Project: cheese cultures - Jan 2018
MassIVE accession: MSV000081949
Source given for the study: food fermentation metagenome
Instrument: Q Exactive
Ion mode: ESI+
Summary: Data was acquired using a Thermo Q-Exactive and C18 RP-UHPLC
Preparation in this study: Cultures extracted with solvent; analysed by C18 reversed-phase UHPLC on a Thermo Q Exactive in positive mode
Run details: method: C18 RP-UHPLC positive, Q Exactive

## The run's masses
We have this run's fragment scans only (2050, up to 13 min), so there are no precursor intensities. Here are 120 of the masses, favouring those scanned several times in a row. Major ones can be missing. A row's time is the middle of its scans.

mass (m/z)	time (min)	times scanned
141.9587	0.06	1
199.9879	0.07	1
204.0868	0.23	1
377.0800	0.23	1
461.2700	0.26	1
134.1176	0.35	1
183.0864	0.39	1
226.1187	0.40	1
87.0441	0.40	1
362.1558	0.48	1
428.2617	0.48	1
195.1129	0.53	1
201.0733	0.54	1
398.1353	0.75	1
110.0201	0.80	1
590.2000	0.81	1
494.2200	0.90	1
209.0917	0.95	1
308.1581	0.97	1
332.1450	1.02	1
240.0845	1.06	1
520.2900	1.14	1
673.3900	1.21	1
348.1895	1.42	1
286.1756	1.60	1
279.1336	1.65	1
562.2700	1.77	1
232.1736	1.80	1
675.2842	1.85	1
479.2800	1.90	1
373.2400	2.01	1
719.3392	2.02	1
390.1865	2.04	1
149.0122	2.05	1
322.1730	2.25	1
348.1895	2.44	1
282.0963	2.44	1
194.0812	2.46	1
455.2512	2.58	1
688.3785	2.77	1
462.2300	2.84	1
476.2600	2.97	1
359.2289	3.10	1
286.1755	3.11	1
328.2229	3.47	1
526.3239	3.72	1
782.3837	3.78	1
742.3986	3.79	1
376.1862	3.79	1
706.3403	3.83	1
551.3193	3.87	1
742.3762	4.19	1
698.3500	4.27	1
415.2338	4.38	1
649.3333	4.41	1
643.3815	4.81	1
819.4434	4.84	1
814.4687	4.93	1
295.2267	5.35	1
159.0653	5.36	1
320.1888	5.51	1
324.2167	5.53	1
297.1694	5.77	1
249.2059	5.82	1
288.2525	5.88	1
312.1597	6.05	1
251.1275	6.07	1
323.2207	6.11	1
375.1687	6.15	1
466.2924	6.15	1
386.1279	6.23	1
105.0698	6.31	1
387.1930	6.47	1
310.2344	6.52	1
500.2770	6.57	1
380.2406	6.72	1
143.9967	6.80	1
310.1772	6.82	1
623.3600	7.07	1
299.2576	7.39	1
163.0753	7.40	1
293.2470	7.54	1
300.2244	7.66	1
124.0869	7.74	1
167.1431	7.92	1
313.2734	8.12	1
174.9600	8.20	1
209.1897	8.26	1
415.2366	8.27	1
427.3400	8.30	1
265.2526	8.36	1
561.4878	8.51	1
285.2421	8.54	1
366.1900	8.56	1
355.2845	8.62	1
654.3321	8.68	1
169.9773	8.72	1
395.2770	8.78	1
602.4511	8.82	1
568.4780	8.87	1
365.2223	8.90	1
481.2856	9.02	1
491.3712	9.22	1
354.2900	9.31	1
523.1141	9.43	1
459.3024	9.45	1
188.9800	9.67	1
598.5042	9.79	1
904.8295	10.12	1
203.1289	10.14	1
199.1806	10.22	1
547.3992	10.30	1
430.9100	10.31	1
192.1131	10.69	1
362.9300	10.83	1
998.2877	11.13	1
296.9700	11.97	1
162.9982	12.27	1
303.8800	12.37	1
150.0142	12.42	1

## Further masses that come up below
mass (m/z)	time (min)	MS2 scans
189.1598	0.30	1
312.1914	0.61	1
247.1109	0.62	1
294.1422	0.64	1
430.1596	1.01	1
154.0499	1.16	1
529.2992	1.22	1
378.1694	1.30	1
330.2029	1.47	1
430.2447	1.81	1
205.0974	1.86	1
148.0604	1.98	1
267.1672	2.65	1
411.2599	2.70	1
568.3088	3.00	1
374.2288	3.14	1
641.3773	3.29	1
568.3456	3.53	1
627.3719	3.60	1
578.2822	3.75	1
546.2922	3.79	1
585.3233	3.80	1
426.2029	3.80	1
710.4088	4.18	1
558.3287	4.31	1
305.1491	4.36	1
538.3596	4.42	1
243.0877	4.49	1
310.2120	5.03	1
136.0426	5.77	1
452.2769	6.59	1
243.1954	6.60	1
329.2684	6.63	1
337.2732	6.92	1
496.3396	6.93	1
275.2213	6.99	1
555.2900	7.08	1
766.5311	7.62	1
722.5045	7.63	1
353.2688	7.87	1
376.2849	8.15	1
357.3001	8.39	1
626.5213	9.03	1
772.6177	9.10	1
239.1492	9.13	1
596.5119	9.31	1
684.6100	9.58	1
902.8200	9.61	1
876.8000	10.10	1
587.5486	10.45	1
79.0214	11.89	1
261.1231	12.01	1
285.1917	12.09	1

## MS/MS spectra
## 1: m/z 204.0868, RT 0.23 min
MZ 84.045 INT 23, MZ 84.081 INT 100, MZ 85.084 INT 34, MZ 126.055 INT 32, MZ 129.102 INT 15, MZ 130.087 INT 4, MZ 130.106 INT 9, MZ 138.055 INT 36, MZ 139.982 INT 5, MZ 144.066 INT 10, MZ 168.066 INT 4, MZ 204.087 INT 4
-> Tentatively N-acetylglucosamine, CC(=O)NC1C(O)OC(CO)C(O)C1O or a related isomer (C8H15NO6, [M+H-H2O]+). Estimated probability 0.59. Likely class: Organooxygen compounds.
Peak formulas, by exact mass:
204.087: C8H14NO5+ precursor
144.066: C6H10NO3+
138.055: C7H8NO2+
126.055: C6H8NO2+
84.081: C5H10N+
84.045: C4H6NO+
Possible structures (probability):
N-acetylglucosamine, CC(=O)NC1C(O)OC(CO)C(O)C1O as [M+H-H2O]+: 36%
CC1=NC2C(O1)OC(CO)C(O)C2O as [M+H]+: 7%
N-Acetyl-D-Mannosamine, CC(=O)NC(C=O)C(O)C(O)C(O)CO as [M+H-H2O]+: 5%
something else: 52%

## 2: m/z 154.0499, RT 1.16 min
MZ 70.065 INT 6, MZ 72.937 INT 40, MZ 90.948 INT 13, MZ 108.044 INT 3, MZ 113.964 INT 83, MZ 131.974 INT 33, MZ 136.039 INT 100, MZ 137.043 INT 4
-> Tentatively 5-Aminosalicylic acid, Nc1ccc(O)c(C(=O)O)c1 (C7H7NO3, [M+H]+). Some main peaks are unassigned, so the spectrum may be mixed.

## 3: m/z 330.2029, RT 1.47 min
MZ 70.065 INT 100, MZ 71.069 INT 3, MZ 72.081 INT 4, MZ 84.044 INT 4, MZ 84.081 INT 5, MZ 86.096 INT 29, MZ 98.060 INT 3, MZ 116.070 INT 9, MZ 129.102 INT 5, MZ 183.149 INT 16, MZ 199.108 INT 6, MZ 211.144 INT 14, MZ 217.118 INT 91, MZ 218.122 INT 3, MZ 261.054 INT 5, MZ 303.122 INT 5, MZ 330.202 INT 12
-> Tentatively Ile-Pro-Thr, CCC(C)C(N)C(=O)N1CCCC1C(=O)NC(C(=O)O)C(C)O or a related isomer (C15H27N3O5, [M+H]+). Estimated probability 0.61. Likely class: Carboxylic acids and derivatives.
Peak formulas, by exact mass:
330.202: C15H28N3O5+ precursor
217.118: C9H17N2O4+
211.144: C11H19N2O2+
199.108: C9H15N2O3+
183.149: C10H19N2O+
129.102: C6H13N2O+
116.070: C5H10NO2+
86.096: C5H12N+
84.081: C5H10N+
70.065: C4H8N+

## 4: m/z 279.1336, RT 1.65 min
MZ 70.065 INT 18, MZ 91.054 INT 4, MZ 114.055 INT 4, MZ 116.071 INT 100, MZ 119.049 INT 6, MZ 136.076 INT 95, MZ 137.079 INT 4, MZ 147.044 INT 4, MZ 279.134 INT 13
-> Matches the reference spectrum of tyrosyl-proline. Formula C14H18N2O4, ion [M+H]+, structure Oc1ccc(CC(N)C(=O)N2CCCC2C(=O)O)cc1. Compound class: Organic acids and derivatives > Carboxylic acids and derivatives.
Peak formulas, by exact mass:
279.134: C14H19N2O4+ precursor
147.044: C9H7O2+
136.076: C8H10NO+ tyrosine immonium
119.049: C8H7O+
116.071: C5H10NO2+
114.055: C5H8NO2+
91.054: C7H7+ benzyl/tropylium
70.065: C4H8N+ pyrrolinium (proline/pyrrolidine immonium)

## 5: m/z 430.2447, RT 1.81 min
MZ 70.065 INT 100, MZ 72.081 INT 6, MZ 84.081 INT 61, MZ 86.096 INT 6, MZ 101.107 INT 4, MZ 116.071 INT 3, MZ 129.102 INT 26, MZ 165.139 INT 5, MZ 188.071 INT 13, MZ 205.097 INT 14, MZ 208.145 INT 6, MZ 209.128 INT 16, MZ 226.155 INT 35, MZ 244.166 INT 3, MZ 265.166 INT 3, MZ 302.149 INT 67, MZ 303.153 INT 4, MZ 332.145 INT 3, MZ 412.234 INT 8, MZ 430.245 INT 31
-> [M+H]+ of C22H31N5O4; probably NCCCCC(N)C(=O)N1CCCC1C(=O)NC(Cc1c[nH]c2ccccc12)C(=O)O or a near isomer. Estimated probability 0.75. Likely class: Carboxylic acids and derivatives.
Peak formulas, by exact mass:
430.245: C22H32N5O4+ precursor
412.234: C22H30N5O3+
302.149: C16H20N3O3+
226.155: C11H20N3O2+
209.128: C11H17N2O2+
208.145: C11H18N3O+
205.097: C11H13N2O2+
188.071: C11H10NO2+
165.139: C10H17N2+
129.102: C6H13N2O+
101.107: C5H13N2+
86.096: C5H12N+
84.081: C5H10N+
72.081: C4H10N+
70.065: C4H8N+

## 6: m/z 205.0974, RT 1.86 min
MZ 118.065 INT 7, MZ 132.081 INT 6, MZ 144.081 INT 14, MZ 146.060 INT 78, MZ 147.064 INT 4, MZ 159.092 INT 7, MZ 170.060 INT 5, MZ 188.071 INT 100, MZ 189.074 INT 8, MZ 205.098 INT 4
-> Putatively Tryptophan (C11H12N2O2, [M+H]+): NC(Cc1c[nH]c2ccccc12)C(=O)O The spectrum does not separate it from O=C(O)CNCc1c[nH]c2ccccc12. Belongs to Organoheterocyclic compounds > Indoles and derivatives.
Peak formulas, by exact mass:
205.098: C11H13N2O2+ precursor
188.071: C11H10NO2+
170.060: C11H8NO+
159.092: C10H11N2+
146.060: C9H8NO+
144.081: C10H10N+
132.081: C9H10N+
118.065: C8H8N+

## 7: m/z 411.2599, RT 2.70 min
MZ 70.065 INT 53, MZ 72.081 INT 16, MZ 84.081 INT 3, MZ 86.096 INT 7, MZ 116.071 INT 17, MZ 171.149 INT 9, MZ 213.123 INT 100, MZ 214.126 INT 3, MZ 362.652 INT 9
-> [M+H]+ of C20H34N4O5; probably CC(C)C(N)C(=O)NC(C(=O)N1CCCC1C(=O)N1CCCC1C(=O)O)C(C)C or a near isomer. Estimated probability 0.75. Likely class: Polypeptides.
Peak formulas, by exact mass:
213.123: C10H17N2O3+
171.149: C9H19N2O+
116.071: C5H10NO2+
86.096: C5H12N+
72.081: C4H10N+
70.065: C4H8N+

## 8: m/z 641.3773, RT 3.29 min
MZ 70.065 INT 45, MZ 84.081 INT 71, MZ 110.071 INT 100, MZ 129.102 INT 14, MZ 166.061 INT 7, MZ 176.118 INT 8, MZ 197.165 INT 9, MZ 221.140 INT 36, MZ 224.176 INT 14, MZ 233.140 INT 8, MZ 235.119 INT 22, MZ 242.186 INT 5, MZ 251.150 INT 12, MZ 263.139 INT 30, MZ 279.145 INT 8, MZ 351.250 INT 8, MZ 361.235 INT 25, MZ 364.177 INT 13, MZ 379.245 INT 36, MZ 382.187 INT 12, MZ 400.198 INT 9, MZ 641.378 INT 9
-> Tentatively CCC(C)C(NC(=O)C(N)CCCCN)C(=O)NC(Cc1cnc[nH]1)C(=O)N1CCCC1C(=O)NC(Cc1ccccc1)C(=O)O or a related isomer (C32H48N8O6, [M+H]+). Estimated probability 0.52. Likely class: Polypeptides.
Peak formulas, by exact mass:
641.378: C32H49N8O6+ precursor
400.198: C20H26N5O4+
382.187: C20H24N5O3+
379.245: C18H31N6O3+
279.145: C13H19N4O3+
263.139: C14H19N2O3+
251.150: C12H19N4O2+
242.186: C12H24N3O2+
235.119: C11H15N4O2+
233.140: C12H17N4O+
224.176: C12H22N3O+
197.165: C11H21N2O+
176.118: C10H14N3+
166.061: C7H8N3O2+
129.102: C6H13N2O+
110.071: C5H8N3+
84.081: C5H10N+
70.065: C4H8N+
Possible structures for C32H48N8O6 [M+H]+ (probability):
CCC(C)C(NC(=O)C(N)CCCCN)C(=O)NC(Cc1cnc[nH]1)C(=O)N1CCCC1C(=O)NC(Cc1ccccc1)C(=O)O: 24%
CC(C)CC(NC(=O)C(N)CCCCN)C(=O)NC(Cc1cnc[nH]1)C(=O)N1CCCC1C(=O)NC(Cc1ccccc1)C(=O)O (in silico): 4%
something else: 72%

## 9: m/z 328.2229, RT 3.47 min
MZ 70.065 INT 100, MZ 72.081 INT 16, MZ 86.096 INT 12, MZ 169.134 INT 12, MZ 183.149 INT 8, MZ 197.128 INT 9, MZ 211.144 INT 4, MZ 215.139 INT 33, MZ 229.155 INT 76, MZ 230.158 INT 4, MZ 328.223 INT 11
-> Tentatively Diprotin B, CC(C)CC(NC(=O)C1CCCN1C(=O)C(N)C(C)C)C(=O)O or a related isomer (C16H29N3O4, [M+H]+). Estimated probability 0.52. Likely class: Carboxylic acids and derivatives.
Peak formulas, by exact mass:
328.223: C16H30N3O4+ precursor
229.155: C11H21N2O3+
215.139: C10H19N2O3+
211.144: C11H19N2O2+
197.128: C10H17N2O2+
183.149: C10H19N2O+
169.134: C9H17N2O+
86.096: C5H12N+
72.081: C4H10N+
70.065: C4H8N+
Possible structures for C16H29N3O4 [M+H]+ (probability):
Diprotin B, CC(C)CC(NC(=O)C1CCCN1C(=O)C(N)C(C)C)C(=O)O: 30%
CCC(C)C(NC(=O)C1CCCN1C(=O)C(N)C(C)C)C(=O)O: 11%
something else: 59%

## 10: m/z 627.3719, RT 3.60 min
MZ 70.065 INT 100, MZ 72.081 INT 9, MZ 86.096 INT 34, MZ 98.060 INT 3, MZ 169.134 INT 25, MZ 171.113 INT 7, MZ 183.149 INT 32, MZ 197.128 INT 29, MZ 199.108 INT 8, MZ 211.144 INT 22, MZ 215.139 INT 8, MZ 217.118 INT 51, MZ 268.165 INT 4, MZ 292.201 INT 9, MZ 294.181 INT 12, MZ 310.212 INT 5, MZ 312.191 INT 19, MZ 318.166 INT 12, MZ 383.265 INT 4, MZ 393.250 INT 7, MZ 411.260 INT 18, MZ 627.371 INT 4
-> Tentatively CCC(C)C(NC(=O)C1CCCN1C(=O)C(N)C(C)C)C(=O)NC(C(=O)N1CCCC1C(=O)NC(C(=O)O)C(C)O)C(C)O or a related isomer (C29H50N6O9, [M+H]+). Estimated probability 0.52. Likely class: Polypeptides.
Peak formulas, by exact mass:
627.371: C29H51N6O9+ precursor
318.166: C13H24N3O6+
312.191: C15H26N3O4+
310.212: C16H28N3O3+
294.181: C15H24N3O3+
292.201: C16H26N3O2+
217.118: C9H17N2O4+
215.139: C10H19N2O3+
211.144: C11H19N2O2+
199.108: C9H15N2O3+
197.128: C10H17N2O2+
183.149: C10H19N2O+
171.113: C8H15N2O2+
169.134: C9H17N2O+
86.096: C5H12N+
72.081: C4H10N+
70.065: C4H8N+
Possible structures for C29H50N6O9 [M+H]+ (probability):
CCC(C)C(NC(=O)C1CCCN1C(=O)C(N)C(C)C)C(=O)NC(C(=O)N1CCCC1C(=O)NC(C(=O)O)C(C)O)C(C)O: 12%
CC(C)CC(NC(=O)C1CCCN1C(=O)C(N)C(C)C)C(=O)NC(C(=O)N1CCCC1C(=O)NC(C(=O)O)C(C)O)C(C)O (in silico): 3%
something else: 85%

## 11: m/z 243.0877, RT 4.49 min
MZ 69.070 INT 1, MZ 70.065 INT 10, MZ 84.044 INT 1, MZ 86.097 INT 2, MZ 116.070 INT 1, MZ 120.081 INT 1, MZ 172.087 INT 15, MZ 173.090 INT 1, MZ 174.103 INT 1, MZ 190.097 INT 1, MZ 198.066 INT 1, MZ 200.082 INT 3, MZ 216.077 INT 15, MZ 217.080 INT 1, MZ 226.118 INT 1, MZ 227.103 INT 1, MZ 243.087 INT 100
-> C12H10N4O2, seen as [M+H]+; assigned to lumichrome, Cc1cc2nc3[nH]c(=O)[nH]c(=O)c3nc2cc1C. Estimated probability 0.90. Likely class: Pteridines and derivatives.
Peak formulas, by exact mass:
243.087: C12H11N4O2+ precursor
216.077: C11H10N3O2+
200.082: C11H10N3O+
198.066: C11H8N3O+
172.087: C10H10N3+
84.044: C4H6NO+
Possible structures for C12H10N4O2 [M+H]+ (probability):
lumichrome, Cc1cc2nc3[nH]c(=O)[nH]c(=O)c3nc2cc1C: 90%
something else: 10%

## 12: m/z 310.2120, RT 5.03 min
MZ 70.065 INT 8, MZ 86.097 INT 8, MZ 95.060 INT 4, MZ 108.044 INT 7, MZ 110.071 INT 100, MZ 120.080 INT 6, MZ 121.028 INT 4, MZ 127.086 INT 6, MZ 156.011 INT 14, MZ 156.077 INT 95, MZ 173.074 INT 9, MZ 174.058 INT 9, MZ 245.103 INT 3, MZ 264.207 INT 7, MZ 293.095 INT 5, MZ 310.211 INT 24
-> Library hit: C10:0 N-Acyl Histidine; C16H27N3O3; [M+H]+; CCCCCCCCCC(=O)NC(Cc1c[nH]cn1)C(=O)O. No standard was run, so an isomer is possible.
Peak formulas, by exact mass:
310.211: C16H28N3O3+ precursor
264.207: C15H26N3O+
156.077: C6H10N3O2+
110.071: C5H8N3+ histidine immonium
108.044: C6H6NO+
95.060: C5H7N2+
86.097: C5H12N+
70.065: C4H8N+

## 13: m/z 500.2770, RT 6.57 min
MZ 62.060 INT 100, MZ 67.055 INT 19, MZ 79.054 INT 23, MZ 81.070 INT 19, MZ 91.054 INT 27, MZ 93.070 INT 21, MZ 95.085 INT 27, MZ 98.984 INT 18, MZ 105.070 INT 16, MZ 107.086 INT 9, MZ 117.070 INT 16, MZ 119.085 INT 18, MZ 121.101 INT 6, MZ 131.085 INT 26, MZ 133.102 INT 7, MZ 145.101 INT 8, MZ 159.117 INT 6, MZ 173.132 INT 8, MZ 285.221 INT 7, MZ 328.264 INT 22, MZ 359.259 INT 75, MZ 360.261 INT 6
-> Lipid: LPE 20:5 (C25H42NO7P, [M+H]+). Double-bond position and branching are not determined.
Peak formulas, by exact mass:
359.259: C23H35O3+
328.264: C22H34NO+
285.221: C20H29O+
173.132: C13H17+
159.117: C12H15+
145.101: C11H13+
133.102: C10H13+
131.085: C10H11+
121.101: C9H13+
119.085: C9H11+
117.070: C9H9+
107.086: C8H11+
105.070: C8H9+
98.984: H4O4P+
95.085: C7H11+
93.070: C7H9+
91.054: C7H7+
81.070: C6H9+
79.054: C6H7+
67.055: C5H7+
62.060: C2H8NO+

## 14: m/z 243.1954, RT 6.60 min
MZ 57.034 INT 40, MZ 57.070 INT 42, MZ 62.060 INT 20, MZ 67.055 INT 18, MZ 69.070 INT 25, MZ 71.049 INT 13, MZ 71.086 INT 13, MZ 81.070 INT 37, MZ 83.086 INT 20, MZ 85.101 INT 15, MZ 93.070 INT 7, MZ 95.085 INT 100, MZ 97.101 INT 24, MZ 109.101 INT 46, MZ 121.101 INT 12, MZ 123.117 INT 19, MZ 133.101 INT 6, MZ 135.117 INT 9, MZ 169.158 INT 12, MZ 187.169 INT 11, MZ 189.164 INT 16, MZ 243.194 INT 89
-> Tentatively the lipid MG 11:0 (C14H28O4, [M+H-H2O]+). Estimated probability 0.66.
Peak formulas, by exact mass:
243.194: C14H27O3+ precursor
189.164: C14H21+
187.169: C11H23O2+
169.158: C11H21O+
133.101: C10H13+
123.117: C9H15+
121.101: C9H13+
109.101: C8H13+
97.101: C7H13+
95.085: C7H11+
93.070: C7H9+
85.101: C6H13+
83.086: C6H11+
81.070: C6H9+
71.086: C5H11+
71.049: C4H7O+
69.070: C5H9+
67.055: C5H7+
57.070: C4H9+
57.034: C3H5O+

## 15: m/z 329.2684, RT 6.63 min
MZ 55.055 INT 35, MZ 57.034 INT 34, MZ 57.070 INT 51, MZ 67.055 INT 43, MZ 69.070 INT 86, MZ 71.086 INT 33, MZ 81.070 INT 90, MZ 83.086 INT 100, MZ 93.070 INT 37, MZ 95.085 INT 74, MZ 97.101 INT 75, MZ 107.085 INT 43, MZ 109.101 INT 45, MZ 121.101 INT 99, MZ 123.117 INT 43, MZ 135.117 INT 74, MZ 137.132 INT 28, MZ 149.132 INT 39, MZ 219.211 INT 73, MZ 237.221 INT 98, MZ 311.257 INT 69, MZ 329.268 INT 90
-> [M+H]+ of MG 16:1, C19H36O4. Estimated probability 0.98.
Peak formulas, by exact mass:
329.268: C19H37O4+ precursor
311.257: C19H35O3+
237.221: C16H29O+
219.211: C16H27+
149.132: C11H17+
137.132: C10H17+
135.117: C10H15+
123.117: C9H15+
121.101: C9H13+
109.101: C8H13+
107.085: C8H11+
97.101: C7H13+
95.085: C7H11+
93.070: C7H9+
83.086: C6H11+
81.070: C6H9+
71.086: C5H11+
69.070: C5H9+
67.055: C5H7+
57.070: C4H9+
57.034: C3H5O+
55.055: C4H7+

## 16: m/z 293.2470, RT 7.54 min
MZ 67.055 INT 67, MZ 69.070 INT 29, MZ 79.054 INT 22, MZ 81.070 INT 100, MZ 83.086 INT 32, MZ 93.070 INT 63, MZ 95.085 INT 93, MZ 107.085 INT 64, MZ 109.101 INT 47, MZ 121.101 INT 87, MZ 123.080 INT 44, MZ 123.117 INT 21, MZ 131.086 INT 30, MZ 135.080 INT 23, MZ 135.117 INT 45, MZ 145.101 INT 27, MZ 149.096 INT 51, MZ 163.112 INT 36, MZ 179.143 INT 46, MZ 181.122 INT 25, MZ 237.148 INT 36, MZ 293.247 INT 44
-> Tentatively the lipid FA 18:3 methyl ester (C19H32O2, [M+H]+). Estimated probability 0.80.
Peak formulas, by exact mass:
293.247: C19H33O2+ precursor
181.122: C11H17O2+
179.143: C12H19O+
163.112: C11H15O+
149.096: C10H13O+
145.101: C11H13+
135.117: C10H15+
135.080: C9H11O+
131.086: C10H11+
123.117: C9H15+
123.080: C8H11O+
121.101: C9H13+
109.101: C8H13+
107.085: C8H11+
95.085: C7H11+
93.070: C7H9+
83.086: C6H11+
81.070: C6H9+
79.054: C6H7+
69.070: C5H9+
67.055: C5H7+

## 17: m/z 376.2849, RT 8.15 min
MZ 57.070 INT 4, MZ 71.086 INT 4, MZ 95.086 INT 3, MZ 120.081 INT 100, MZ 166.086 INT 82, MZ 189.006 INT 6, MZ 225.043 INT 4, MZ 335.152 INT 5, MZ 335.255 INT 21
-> N-Tetradecanoylphenylalanine, C23H37NO3, [M+H]+, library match (level 2). SMILES CCCCCCCCCCCCCC(=O)NC(Cc1ccccc1)C(=O)O Chain isomers are possible.
Peak formulas, by exact mass:
166.086: C9H12NO2+
120.081: C8H10N+
95.086: C7H11+
71.086: C5H11+
57.070: C4H9+

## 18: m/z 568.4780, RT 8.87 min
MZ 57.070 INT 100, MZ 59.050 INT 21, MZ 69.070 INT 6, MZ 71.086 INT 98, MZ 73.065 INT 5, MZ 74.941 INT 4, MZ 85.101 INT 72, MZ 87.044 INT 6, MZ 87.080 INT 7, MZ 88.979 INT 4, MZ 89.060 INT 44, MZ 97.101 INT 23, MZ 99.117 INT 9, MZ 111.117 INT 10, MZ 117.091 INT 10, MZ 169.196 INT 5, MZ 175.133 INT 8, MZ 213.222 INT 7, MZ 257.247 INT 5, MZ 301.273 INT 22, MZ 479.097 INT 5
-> Tentatively CCCCCCCCCCCCOCC(C)OCC(C)OCC(C)OCC(C)OCCOCCOCCO or a related isomer (C30H62O8, [M+NH4]+). Estimated probability 0.51. Likely class: Organooxygen compounds.
Peak formulas, by exact mass:
301.273: C18H37O3+
257.247: C16H33O2+
213.222: C14H29O+
175.133: C9H19O3+
169.196: C12H25+
117.091: C6H13O2+
111.117: C8H15+
99.117: C7H15+
97.101: C7H13+
87.080: C5H11O+
87.044: C4H7O2+
85.101: C6H13+
73.065: C4H9O+
71.086: C5H11+
69.070: C5H9+
59.050: C3H7O+
57.070: C4H9+
Possible structures for C30H62O8 [M+NH4]+ (probability):
CCCCCCCCCCCCOCC(C)OCC(C)OCC(C)OCC(C)OCCOCCOCCO: 21%
CCCCCCCCCCCCCOCC(C)OCC(C)OCC(C)OCCOCCOCCOCCO: 14%
something else: 65%

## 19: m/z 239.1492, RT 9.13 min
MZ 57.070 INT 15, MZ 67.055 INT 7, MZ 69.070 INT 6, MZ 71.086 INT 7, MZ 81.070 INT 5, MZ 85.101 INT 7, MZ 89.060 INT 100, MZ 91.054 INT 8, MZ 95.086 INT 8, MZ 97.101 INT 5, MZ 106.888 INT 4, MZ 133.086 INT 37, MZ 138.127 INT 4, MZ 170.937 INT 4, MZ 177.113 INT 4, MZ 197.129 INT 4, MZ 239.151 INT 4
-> Tentatively pentaethylene glycol, OCCOCCOCCOCCOCCO (C10H22O6, [M+H]+). Estimated probability 0.65. Likely class: Organooxygen compounds.
Peak formulas, by exact mass:
239.151: C10H23O6+ precursor
177.113: C8H17O4+
133.086: C6H13O3+
97.101: C7H13+
95.086: C7H11+
91.054: C7H7+
89.060: C4H9O2+
85.101: C6H13+
81.070: C6H9+
71.086: C5H11+
69.070: C5H9+
67.055: C5H7+
57.070: C4H9+
Possible structures for C10H22O6 [M+H]+ (probability):
pentaethylene glycol, OCCOCCOCCOCCOCCO: 65%
something else: 35%

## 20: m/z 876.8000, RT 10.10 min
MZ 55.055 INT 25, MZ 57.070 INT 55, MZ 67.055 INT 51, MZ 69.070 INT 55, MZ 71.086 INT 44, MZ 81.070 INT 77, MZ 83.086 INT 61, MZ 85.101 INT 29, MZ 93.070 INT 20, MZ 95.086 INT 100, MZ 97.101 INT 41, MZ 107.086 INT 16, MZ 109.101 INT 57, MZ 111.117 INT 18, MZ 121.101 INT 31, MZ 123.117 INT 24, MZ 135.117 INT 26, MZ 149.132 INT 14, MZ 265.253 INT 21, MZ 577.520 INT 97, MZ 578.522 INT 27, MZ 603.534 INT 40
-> triacylglycerol; TG 52:2; C55H102O6; [M+NH4]+.
Peak formulas, by exact mass:
603.534: C39H71O4+
577.520: C37H69O4+
265.253: C18H33O+
149.132: C11H17+
135.117: C10H15+
123.117: C9H15+
121.101: C9H13+
111.117: C8H15+
109.101: C8H13+
107.086: C8H11+
97.101: C7H13+
95.086: C7H11+
93.070: C7H9+
85.101: C6H13+
83.086: C6H11+
81.070: C6H9+
71.086: C5H11+
69.070: C5H9+
67.055: C5H7+
57.070: C4H9+
55.055: C4H7+

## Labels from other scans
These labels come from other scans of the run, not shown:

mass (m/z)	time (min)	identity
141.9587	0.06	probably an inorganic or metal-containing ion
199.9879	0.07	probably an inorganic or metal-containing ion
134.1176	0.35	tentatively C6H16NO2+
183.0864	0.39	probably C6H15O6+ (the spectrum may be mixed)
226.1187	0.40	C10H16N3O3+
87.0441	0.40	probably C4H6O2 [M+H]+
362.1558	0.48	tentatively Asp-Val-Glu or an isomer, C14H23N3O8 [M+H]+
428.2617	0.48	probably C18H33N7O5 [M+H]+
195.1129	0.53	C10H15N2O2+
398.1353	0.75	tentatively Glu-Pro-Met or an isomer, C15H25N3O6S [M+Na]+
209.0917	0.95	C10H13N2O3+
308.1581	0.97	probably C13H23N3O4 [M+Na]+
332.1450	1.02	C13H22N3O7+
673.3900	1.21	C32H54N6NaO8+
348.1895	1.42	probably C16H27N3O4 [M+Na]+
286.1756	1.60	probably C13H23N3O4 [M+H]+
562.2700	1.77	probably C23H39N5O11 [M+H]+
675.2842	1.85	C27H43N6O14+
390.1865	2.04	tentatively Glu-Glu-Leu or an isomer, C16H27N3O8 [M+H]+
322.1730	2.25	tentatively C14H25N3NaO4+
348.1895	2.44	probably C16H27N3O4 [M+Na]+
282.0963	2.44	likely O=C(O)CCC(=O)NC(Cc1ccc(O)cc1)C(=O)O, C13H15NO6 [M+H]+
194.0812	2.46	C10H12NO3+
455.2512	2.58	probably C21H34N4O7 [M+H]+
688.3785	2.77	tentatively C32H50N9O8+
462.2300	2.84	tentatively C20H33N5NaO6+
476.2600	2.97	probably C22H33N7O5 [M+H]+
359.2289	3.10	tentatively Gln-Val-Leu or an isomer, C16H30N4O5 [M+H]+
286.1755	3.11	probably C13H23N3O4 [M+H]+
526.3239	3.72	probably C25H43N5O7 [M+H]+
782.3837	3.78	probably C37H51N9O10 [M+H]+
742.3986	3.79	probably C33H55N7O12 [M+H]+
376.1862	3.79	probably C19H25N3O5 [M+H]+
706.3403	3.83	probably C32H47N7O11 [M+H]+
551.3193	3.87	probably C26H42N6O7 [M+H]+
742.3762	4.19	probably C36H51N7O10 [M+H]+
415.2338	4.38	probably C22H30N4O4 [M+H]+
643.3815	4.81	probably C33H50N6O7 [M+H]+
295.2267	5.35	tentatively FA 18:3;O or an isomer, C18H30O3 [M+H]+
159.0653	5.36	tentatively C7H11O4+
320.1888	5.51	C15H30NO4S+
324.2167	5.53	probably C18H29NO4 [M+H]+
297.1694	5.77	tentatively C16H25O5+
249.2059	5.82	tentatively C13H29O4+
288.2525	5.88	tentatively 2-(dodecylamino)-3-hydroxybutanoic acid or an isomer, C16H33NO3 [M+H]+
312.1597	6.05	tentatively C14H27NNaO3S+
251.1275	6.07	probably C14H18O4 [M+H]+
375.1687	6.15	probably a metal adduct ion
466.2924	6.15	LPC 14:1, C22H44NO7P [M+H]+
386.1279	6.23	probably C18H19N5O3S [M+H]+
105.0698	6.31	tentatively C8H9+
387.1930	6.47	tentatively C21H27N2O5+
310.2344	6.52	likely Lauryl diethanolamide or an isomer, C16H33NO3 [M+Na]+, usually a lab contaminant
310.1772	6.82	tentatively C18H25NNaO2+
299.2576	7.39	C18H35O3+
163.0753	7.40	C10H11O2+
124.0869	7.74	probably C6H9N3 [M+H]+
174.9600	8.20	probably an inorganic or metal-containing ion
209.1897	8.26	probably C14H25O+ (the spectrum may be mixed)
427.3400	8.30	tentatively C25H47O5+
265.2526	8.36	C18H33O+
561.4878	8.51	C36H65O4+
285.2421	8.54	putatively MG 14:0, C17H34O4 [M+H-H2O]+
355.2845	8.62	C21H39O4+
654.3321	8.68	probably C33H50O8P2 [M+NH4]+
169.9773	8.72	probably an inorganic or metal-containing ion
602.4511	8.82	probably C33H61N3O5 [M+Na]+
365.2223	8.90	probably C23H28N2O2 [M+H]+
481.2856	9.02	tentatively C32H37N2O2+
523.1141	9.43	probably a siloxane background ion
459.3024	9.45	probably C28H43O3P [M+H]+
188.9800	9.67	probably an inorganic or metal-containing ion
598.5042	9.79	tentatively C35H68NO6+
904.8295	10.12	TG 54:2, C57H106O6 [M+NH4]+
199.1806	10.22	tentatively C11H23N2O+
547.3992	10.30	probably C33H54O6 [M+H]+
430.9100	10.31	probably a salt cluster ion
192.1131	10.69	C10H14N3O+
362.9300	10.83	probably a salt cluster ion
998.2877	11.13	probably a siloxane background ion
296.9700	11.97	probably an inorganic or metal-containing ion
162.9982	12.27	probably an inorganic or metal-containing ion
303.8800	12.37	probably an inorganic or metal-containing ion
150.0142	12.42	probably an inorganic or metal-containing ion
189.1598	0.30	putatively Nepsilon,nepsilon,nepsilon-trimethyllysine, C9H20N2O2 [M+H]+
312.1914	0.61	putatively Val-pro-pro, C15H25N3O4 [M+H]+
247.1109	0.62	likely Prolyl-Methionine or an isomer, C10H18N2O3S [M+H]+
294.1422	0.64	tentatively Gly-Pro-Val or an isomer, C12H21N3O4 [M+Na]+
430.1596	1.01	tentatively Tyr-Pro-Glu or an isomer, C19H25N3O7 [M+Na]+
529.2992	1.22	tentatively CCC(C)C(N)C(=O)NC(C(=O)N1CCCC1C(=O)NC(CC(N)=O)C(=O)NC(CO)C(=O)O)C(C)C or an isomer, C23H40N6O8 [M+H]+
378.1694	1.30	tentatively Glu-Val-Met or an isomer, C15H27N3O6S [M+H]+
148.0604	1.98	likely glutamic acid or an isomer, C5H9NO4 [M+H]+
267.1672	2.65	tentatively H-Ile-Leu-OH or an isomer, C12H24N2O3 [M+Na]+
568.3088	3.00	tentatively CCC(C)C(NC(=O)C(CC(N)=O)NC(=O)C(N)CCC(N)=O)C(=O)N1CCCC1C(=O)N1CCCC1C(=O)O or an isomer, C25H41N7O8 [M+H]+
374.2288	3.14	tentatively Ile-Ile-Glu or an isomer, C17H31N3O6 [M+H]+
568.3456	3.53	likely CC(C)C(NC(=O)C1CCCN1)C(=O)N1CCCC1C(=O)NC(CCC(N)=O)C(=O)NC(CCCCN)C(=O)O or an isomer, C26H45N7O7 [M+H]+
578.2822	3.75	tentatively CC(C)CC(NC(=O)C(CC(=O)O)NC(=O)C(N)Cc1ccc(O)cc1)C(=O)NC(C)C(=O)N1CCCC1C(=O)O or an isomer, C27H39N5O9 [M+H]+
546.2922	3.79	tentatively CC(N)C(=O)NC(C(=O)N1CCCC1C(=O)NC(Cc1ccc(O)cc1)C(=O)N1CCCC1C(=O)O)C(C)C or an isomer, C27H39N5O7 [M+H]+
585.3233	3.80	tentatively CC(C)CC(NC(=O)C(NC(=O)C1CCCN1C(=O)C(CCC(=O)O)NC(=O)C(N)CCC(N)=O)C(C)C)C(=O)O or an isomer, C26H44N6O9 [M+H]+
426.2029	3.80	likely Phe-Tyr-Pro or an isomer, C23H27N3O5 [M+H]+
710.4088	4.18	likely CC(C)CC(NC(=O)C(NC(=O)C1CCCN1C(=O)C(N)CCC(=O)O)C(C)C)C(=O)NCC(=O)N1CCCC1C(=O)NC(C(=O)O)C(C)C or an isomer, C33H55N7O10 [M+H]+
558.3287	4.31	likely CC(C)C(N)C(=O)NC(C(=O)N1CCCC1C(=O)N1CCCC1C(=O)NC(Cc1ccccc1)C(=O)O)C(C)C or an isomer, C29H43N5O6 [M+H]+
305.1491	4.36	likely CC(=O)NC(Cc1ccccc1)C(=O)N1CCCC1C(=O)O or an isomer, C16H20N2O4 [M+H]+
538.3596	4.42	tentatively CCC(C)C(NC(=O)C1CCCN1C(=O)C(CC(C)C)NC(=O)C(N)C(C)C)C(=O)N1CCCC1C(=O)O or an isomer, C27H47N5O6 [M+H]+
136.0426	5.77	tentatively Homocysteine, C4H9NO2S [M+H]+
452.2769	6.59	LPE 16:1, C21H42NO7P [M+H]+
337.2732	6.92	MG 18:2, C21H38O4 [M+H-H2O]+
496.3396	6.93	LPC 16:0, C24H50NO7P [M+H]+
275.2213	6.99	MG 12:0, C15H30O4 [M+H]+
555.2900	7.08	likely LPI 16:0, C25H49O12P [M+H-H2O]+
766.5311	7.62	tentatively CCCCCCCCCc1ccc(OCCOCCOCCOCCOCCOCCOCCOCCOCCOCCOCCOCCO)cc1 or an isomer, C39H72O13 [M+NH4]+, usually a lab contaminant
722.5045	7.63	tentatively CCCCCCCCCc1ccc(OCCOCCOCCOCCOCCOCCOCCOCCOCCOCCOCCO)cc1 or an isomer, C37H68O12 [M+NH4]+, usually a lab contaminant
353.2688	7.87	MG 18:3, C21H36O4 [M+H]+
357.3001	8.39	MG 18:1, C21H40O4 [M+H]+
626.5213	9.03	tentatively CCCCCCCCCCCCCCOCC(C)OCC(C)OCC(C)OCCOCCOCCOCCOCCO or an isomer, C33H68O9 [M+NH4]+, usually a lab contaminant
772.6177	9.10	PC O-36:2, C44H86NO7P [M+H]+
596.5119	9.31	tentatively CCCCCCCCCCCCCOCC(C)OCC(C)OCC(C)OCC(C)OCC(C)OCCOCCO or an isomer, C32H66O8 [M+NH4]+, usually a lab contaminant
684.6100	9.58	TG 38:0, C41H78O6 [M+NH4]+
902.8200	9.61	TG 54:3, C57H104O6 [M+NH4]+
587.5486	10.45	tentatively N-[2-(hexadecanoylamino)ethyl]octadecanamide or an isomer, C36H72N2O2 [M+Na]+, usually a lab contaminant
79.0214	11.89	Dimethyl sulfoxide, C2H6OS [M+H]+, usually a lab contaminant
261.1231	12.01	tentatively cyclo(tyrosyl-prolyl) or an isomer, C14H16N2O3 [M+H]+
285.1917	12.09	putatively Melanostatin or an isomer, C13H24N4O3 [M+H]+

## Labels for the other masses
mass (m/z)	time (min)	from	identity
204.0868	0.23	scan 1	tentatively N-acetylglucosamine or an isomer, C8H15NO6 [M+H-H2O]+
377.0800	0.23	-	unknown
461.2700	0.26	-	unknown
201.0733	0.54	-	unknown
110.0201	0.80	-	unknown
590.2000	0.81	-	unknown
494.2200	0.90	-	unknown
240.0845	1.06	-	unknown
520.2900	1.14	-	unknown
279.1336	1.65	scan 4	putatively tyrosyl-proline, C14H18N2O4 [M+H]+
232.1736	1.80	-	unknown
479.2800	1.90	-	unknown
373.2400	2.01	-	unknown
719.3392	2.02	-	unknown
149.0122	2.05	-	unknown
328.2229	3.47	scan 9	tentatively Diprotin B or an isomer, C16H29N3O4 [M+H]+
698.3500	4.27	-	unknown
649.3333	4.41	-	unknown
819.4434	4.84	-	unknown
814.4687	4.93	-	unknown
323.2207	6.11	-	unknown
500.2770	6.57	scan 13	LPE 20:5, C25H42NO7P [M+H]+
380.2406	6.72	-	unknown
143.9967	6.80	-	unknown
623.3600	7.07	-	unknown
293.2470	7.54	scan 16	tentatively FA 18:3 methyl ester, C19H32O2 [M+H]+
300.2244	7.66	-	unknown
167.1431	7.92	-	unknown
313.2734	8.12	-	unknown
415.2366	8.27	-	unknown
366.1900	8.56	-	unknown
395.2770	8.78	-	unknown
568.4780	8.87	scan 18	tentatively CCCCCCCCCCCCOCC(C)OCC(C)OCC(C)OCC(C)OCCOCCOCCO or an isomer, C30H62O8 [M+NH4]+, usually a lab contaminant
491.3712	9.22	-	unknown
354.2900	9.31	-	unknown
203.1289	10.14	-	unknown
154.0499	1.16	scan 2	tentatively 5-Aminosalicylic acid, C7H7NO3 [M+H]+ (the spectrum may be mixed)
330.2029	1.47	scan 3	tentatively Ile-Pro-Thr or an isomer, C15H27N3O5 [M+H]+
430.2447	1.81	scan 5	likely NCCCCC(N)C(=O)N1CCCC1C(=O)NC(Cc1c[nH]c2ccccc12)C(=O)O or an isomer, C22H31N5O4 [M+H]+
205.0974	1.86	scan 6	putatively Tryptophan or an isomer, C11H12N2O2 [M+H]+
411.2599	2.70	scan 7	likely CC(C)C(N)C(=O)NC(C(=O)N1CCCC1C(=O)N1CCCC1C(=O)O)C(C)C or an isomer, C20H34N4O5 [M+H]+
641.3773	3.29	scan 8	tentatively CCC(C)C(NC(=O)C(N)CCCCN)C(=O)NC(Cc1cnc[nH]1)C(=O)N1CCCC1C(=O)NC(Cc1ccccc1)C(=O)O or an isomer, C32H48N8O6 [M+H]+
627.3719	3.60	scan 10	tentatively CCC(C)C(NC(=O)C1CCCN1C(=O)C(N)C(C)C)C(=O)NC(C(=O)N1CCCC1C(=O)NC(C(=O)O)C(C)O)C(C)O or an isomer, C29H50N6O9 [M+H]+
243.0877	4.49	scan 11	lumichrome, C12H10N4O2 [M+H]+
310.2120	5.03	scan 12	putatively C10:0 N-Acyl Histidine, C16H27N3O3 [M+H]+
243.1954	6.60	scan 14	tentatively MG 11:0, C14H28O4 [M+H-H2O]+
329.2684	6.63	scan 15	MG 16:1, C19H36O4 [M+H]+
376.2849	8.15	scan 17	putatively N-Tetradecanoylphenylalanine or an isomer, C23H37NO3 [M+H]+
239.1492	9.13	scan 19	tentatively pentaethylene glycol, C10H22O6 [M+H]+, usually a lab contaminant
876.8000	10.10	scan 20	TG 52:2, C55H102O6 [M+NH4]+

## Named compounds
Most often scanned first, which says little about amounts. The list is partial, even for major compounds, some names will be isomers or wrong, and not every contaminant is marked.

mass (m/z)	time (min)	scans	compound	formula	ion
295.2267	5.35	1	tentatively FA 18:3;O or an isomer	C18H30O3	[M+H]+
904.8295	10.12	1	TG 54:2	C57H106O6	[M+NH4]+
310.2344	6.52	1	likely Lauryl diethanolamide or an isomer, usually a lab contaminant	C16H33NO3	[M+Na]+
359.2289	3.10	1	tentatively Gln-Val-Leu or an isomer	C16H30N4O5	[M+H]+
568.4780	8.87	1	tentatively CCCCCCCCCCCCOCC(C)OCC(C)OCC(C)OCC(C)OCCOCCOCCO or an isomer, usually a lab contaminant	C30H62O8	[M+NH4]+
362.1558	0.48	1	tentatively Asp-Val-Glu or an isomer	C14H23N3O8	[M+H]+
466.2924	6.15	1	LPC 14:1	C22H44NO7P	[M+H]+
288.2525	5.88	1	tentatively 2-(dodecylamino)-3-hydroxybutanoic acid or an isomer	C16H33NO3	[M+H]+
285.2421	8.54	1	putatively MG 14:0	C17H34O4	[M+H-H2O]+
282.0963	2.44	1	likely O=C(O)CCC(=O)NC(Cc1ccc(O)cc1)C(=O)O	C13H15NO6	[M+H]+
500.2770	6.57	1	LPE 20:5	C25H42NO7P	[M+H]+
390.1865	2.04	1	tentatively Glu-Glu-Leu or an isomer	C16H27N3O8	[M+H]+
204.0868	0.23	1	tentatively N-acetylglucosamine or an isomer	C8H15NO6	[M+H-H2O]+
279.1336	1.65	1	putatively tyrosyl-proline	C14H18N2O4	[M+H]+
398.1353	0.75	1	tentatively Glu-Pro-Met or an isomer	C15H25N3O6S	[M+Na]+
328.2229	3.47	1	tentatively Diprotin B or an isomer	C16H29N3O4	[M+H]+
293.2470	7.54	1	tentatively FA 18:3 methyl ester	C19H32O2	[M+H]+
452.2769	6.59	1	LPE 16:1	C21H42NO7P	[M+H]+
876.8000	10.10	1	TG 52:2	C55H102O6	[M+NH4]+
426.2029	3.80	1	likely Phe-Tyr-Pro or an isomer	C23H27N3O5	[M+H]+
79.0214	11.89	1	Dimethyl sulfoxide, usually a lab contaminant	C2H6OS	[M+H]+
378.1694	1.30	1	tentatively Glu-Val-Met or an isomer	C15H27N3O6S	[M+H]+
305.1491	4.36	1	likely CC(=O)NC(Cc1ccccc1)C(=O)N1CCCC1C(=O)O or an isomer	C16H20N2O4	[M+H]+
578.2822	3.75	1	tentatively CC(C)CC(NC(=O)C(CC(=O)O)NC(=O)C(N)Cc1ccc(O)cc1)C(=O)NC(C)C(=O)N1CCCC1C(=O)O or an isomer	C27H39N5O9	[M+H]+
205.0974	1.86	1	putatively Tryptophan or an isomer	C11H12N2O2	[M+H]+
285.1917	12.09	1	putatively Melanostatin or an isomer	C13H24N4O3	[M+H]+
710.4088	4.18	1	likely CC(C)CC(NC(=O)C(NC(=O)C1CCCN1C(=O)C(N)CCC(=O)O)C(C)C)C(=O)NCC(=O)N1CCCC1C(=O)NC(C(=O)O)C(C)C or an isomer	C33H55N7O10	[M+H]+
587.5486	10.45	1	tentatively N-[2-(hexadecanoylamino)ethyl]octadecanamide or an isomer, usually a lab contaminant	C36H72N2O2	[M+Na]+
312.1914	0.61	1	putatively Val-pro-pro	C15H25N3O4	[M+H]+
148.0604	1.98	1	likely glutamic acid or an isomer	C5H9NO4	[M+H]+
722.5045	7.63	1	tentatively CCCCCCCCCc1ccc(OCCOCCOCCOCCOCCOCCOCCOCCOCCOCCOCCO)cc1 or an isomer, usually a lab contaminant	C37H68O12	[M+NH4]+
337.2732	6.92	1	MG 18:2	C21H38O4	[M+H-H2O]+
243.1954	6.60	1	tentatively MG 11:0	C14H28O4	[M+H-H2O]+
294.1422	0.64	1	tentatively Gly-Pro-Val or an isomer	C12H21N3O4	[M+Na]+
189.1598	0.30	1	putatively Nepsilon,nepsilon,nepsilon-trimethyllysine	C9H20N2O2	[M+H]+
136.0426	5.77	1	tentatively Homocysteine	C4H9NO2S	[M+H]+
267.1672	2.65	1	tentatively H-Ile-Leu-OH or an isomer	C12H24N2O3	[M+Na]+
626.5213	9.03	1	tentatively CCCCCCCCCCCCCCOCC(C)OCC(C)OCC(C)OCCOCCOCCOCCOCCO or an isomer, usually a lab contaminant	C33H68O9	[M+NH4]+
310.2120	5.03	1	putatively C10:0 N-Acyl Histidine	C16H27N3O3	[M+H]+
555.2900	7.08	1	likely LPI 16:0	C25H49O12P	[M+H-H2O]+
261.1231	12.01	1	tentatively cyclo(tyrosyl-prolyl) or an isomer	C14H16N2O3	[M+H]+
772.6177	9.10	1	PC O-36:2	C44H86NO7P	[M+H]+
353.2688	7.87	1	MG 18:3	C21H36O4	[M+H]+
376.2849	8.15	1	putatively N-Tetradecanoylphenylalanine or an isomer	C23H37NO3	[M+H]+
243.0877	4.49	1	lumichrome	C12H10N4O2	[M+H]+
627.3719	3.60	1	tentatively CCC(C)C(NC(=O)C1CCCN1C(=O)C(N)C(C)C)C(=O)NC(C(=O)N1CCCC1C(=O)NC(C(=O)O)C(C)O)C(C)O or an isomer	C29H50N6O9	[M+H]+
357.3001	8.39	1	MG 18:1	C21H40O4	[M+H]+
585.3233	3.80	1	tentatively CC(C)CC(NC(=O)C(NC(=O)C1CCCN1C(=O)C(CCC(=O)O)NC(=O)C(N)CCC(N)=O)C(C)C)C(=O)O or an isomer	C26H44N6O9	[M+H]+
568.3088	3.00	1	tentatively CCC(C)C(NC(=O)C(CC(N)=O)NC(=O)C(N)CCC(N)=O)C(=O)N1CCCC1C(=O)N1CCCC1C(=O)O or an isomer	C25H41N7O8	[M+H]+
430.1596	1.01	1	tentatively Tyr-Pro-Glu or an isomer	C19H25N3O7	[M+Na]+
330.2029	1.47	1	tentatively Ile-Pro-Thr or an isomer	C15H27N3O5	[M+H]+
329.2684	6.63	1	MG 16:1	C19H36O4	[M+H]+
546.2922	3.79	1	tentatively CC(N)C(=O)NC(C(=O)N1CCCC1C(=O)NC(Cc1ccc(O)cc1)C(=O)N1CCCC1C(=O)O)C(C)C or an isomer	C27H39N5O7	[M+H]+
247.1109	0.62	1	likely Prolyl-Methionine or an isomer	C10H18N2O3S	[M+H]+
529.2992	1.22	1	tentatively CCC(C)C(N)C(=O)NC(C(=O)N1CCCC1C(=O)NC(CC(N)=O)C(=O)NC(CO)C(=O)O)C(C)C or an isomer	C23H40N6O8	[M+H]+
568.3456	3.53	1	likely CC(C)C(NC(=O)C1CCCN1)C(=O)N1CCCC1C(=O)NC(CCC(N)=O)C(=O)NC(CCCCN)C(=O)O or an isomer	C26H45N7O7	[M+H]+
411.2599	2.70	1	likely CC(C)C(N)C(=O)NC(C(=O)N1CCCC1C(=O)N1CCCC1C(=O)O)C(C)C or an isomer	C20H34N4O5	[M+H]+
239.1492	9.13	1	tentatively pentaethylene glycol, usually a lab contaminant	C10H22O6	[M+H]+
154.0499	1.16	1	tentatively 5-Aminosalicylic acid (the spectrum may be mixed)	C7H7NO3	[M+H]+
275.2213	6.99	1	MG 12:0	C15H30O4	[M+H]+
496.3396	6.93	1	LPC 16:0	C24H50NO7P	[M+H]+
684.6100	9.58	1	TG 38:0	C41H78O6	[M+NH4]+
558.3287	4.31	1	likely CC(C)C(N)C(=O)NC(C(=O)N1CCCC1C(=O)N1CCCC1C(=O)NC(Cc1ccccc1)C(=O)O)C(C)C or an isomer	C29H43N5O6	[M+H]+
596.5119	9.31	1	tentatively CCCCCCCCCCCCCOCC(C)OCC(C)OCC(C)OCC(C)OCC(C)OCCOCCO or an isomer, usually a lab contaminant	C32H66O8	[M+NH4]+
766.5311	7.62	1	tentatively CCCCCCCCCc1ccc(OCCOCCOCCOCCOCCOCCOCCOCCOCCOCCOCCOCCO)cc1 or an isomer, usually a lab contaminant	C39H72O13	[M+NH4]+
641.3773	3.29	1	tentatively CCC(C)C(NC(=O)C(N)CCCCN)C(=O)NC(Cc1cnc[nH]1)C(=O)N1CCCC1C(=O)NC(Cc1ccccc1)C(=O)O or an isomer	C32H48N8O6	[M+H]+
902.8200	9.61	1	TG 54:3	C57H104O6	[M+NH4]+
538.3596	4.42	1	tentatively CCC(C)C(NC(=O)C1CCCN1C(=O)C(CC(C)C)NC(=O)C(N)C(C)C)C(=O)N1CCCC1C(=O)O or an isomer	C27H47N5O6	[M+H]+
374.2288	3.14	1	tentatively Ile-Ile-Glu or an isomer	C17H31N3O6	[M+H]+
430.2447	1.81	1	likely NCCCCC(N)C(=O)N1CCCC1C(=O)NC(Cc1c[nH]c2ccccc12)C(=O)O or an isomer	C22H31N5O4	[M+H]+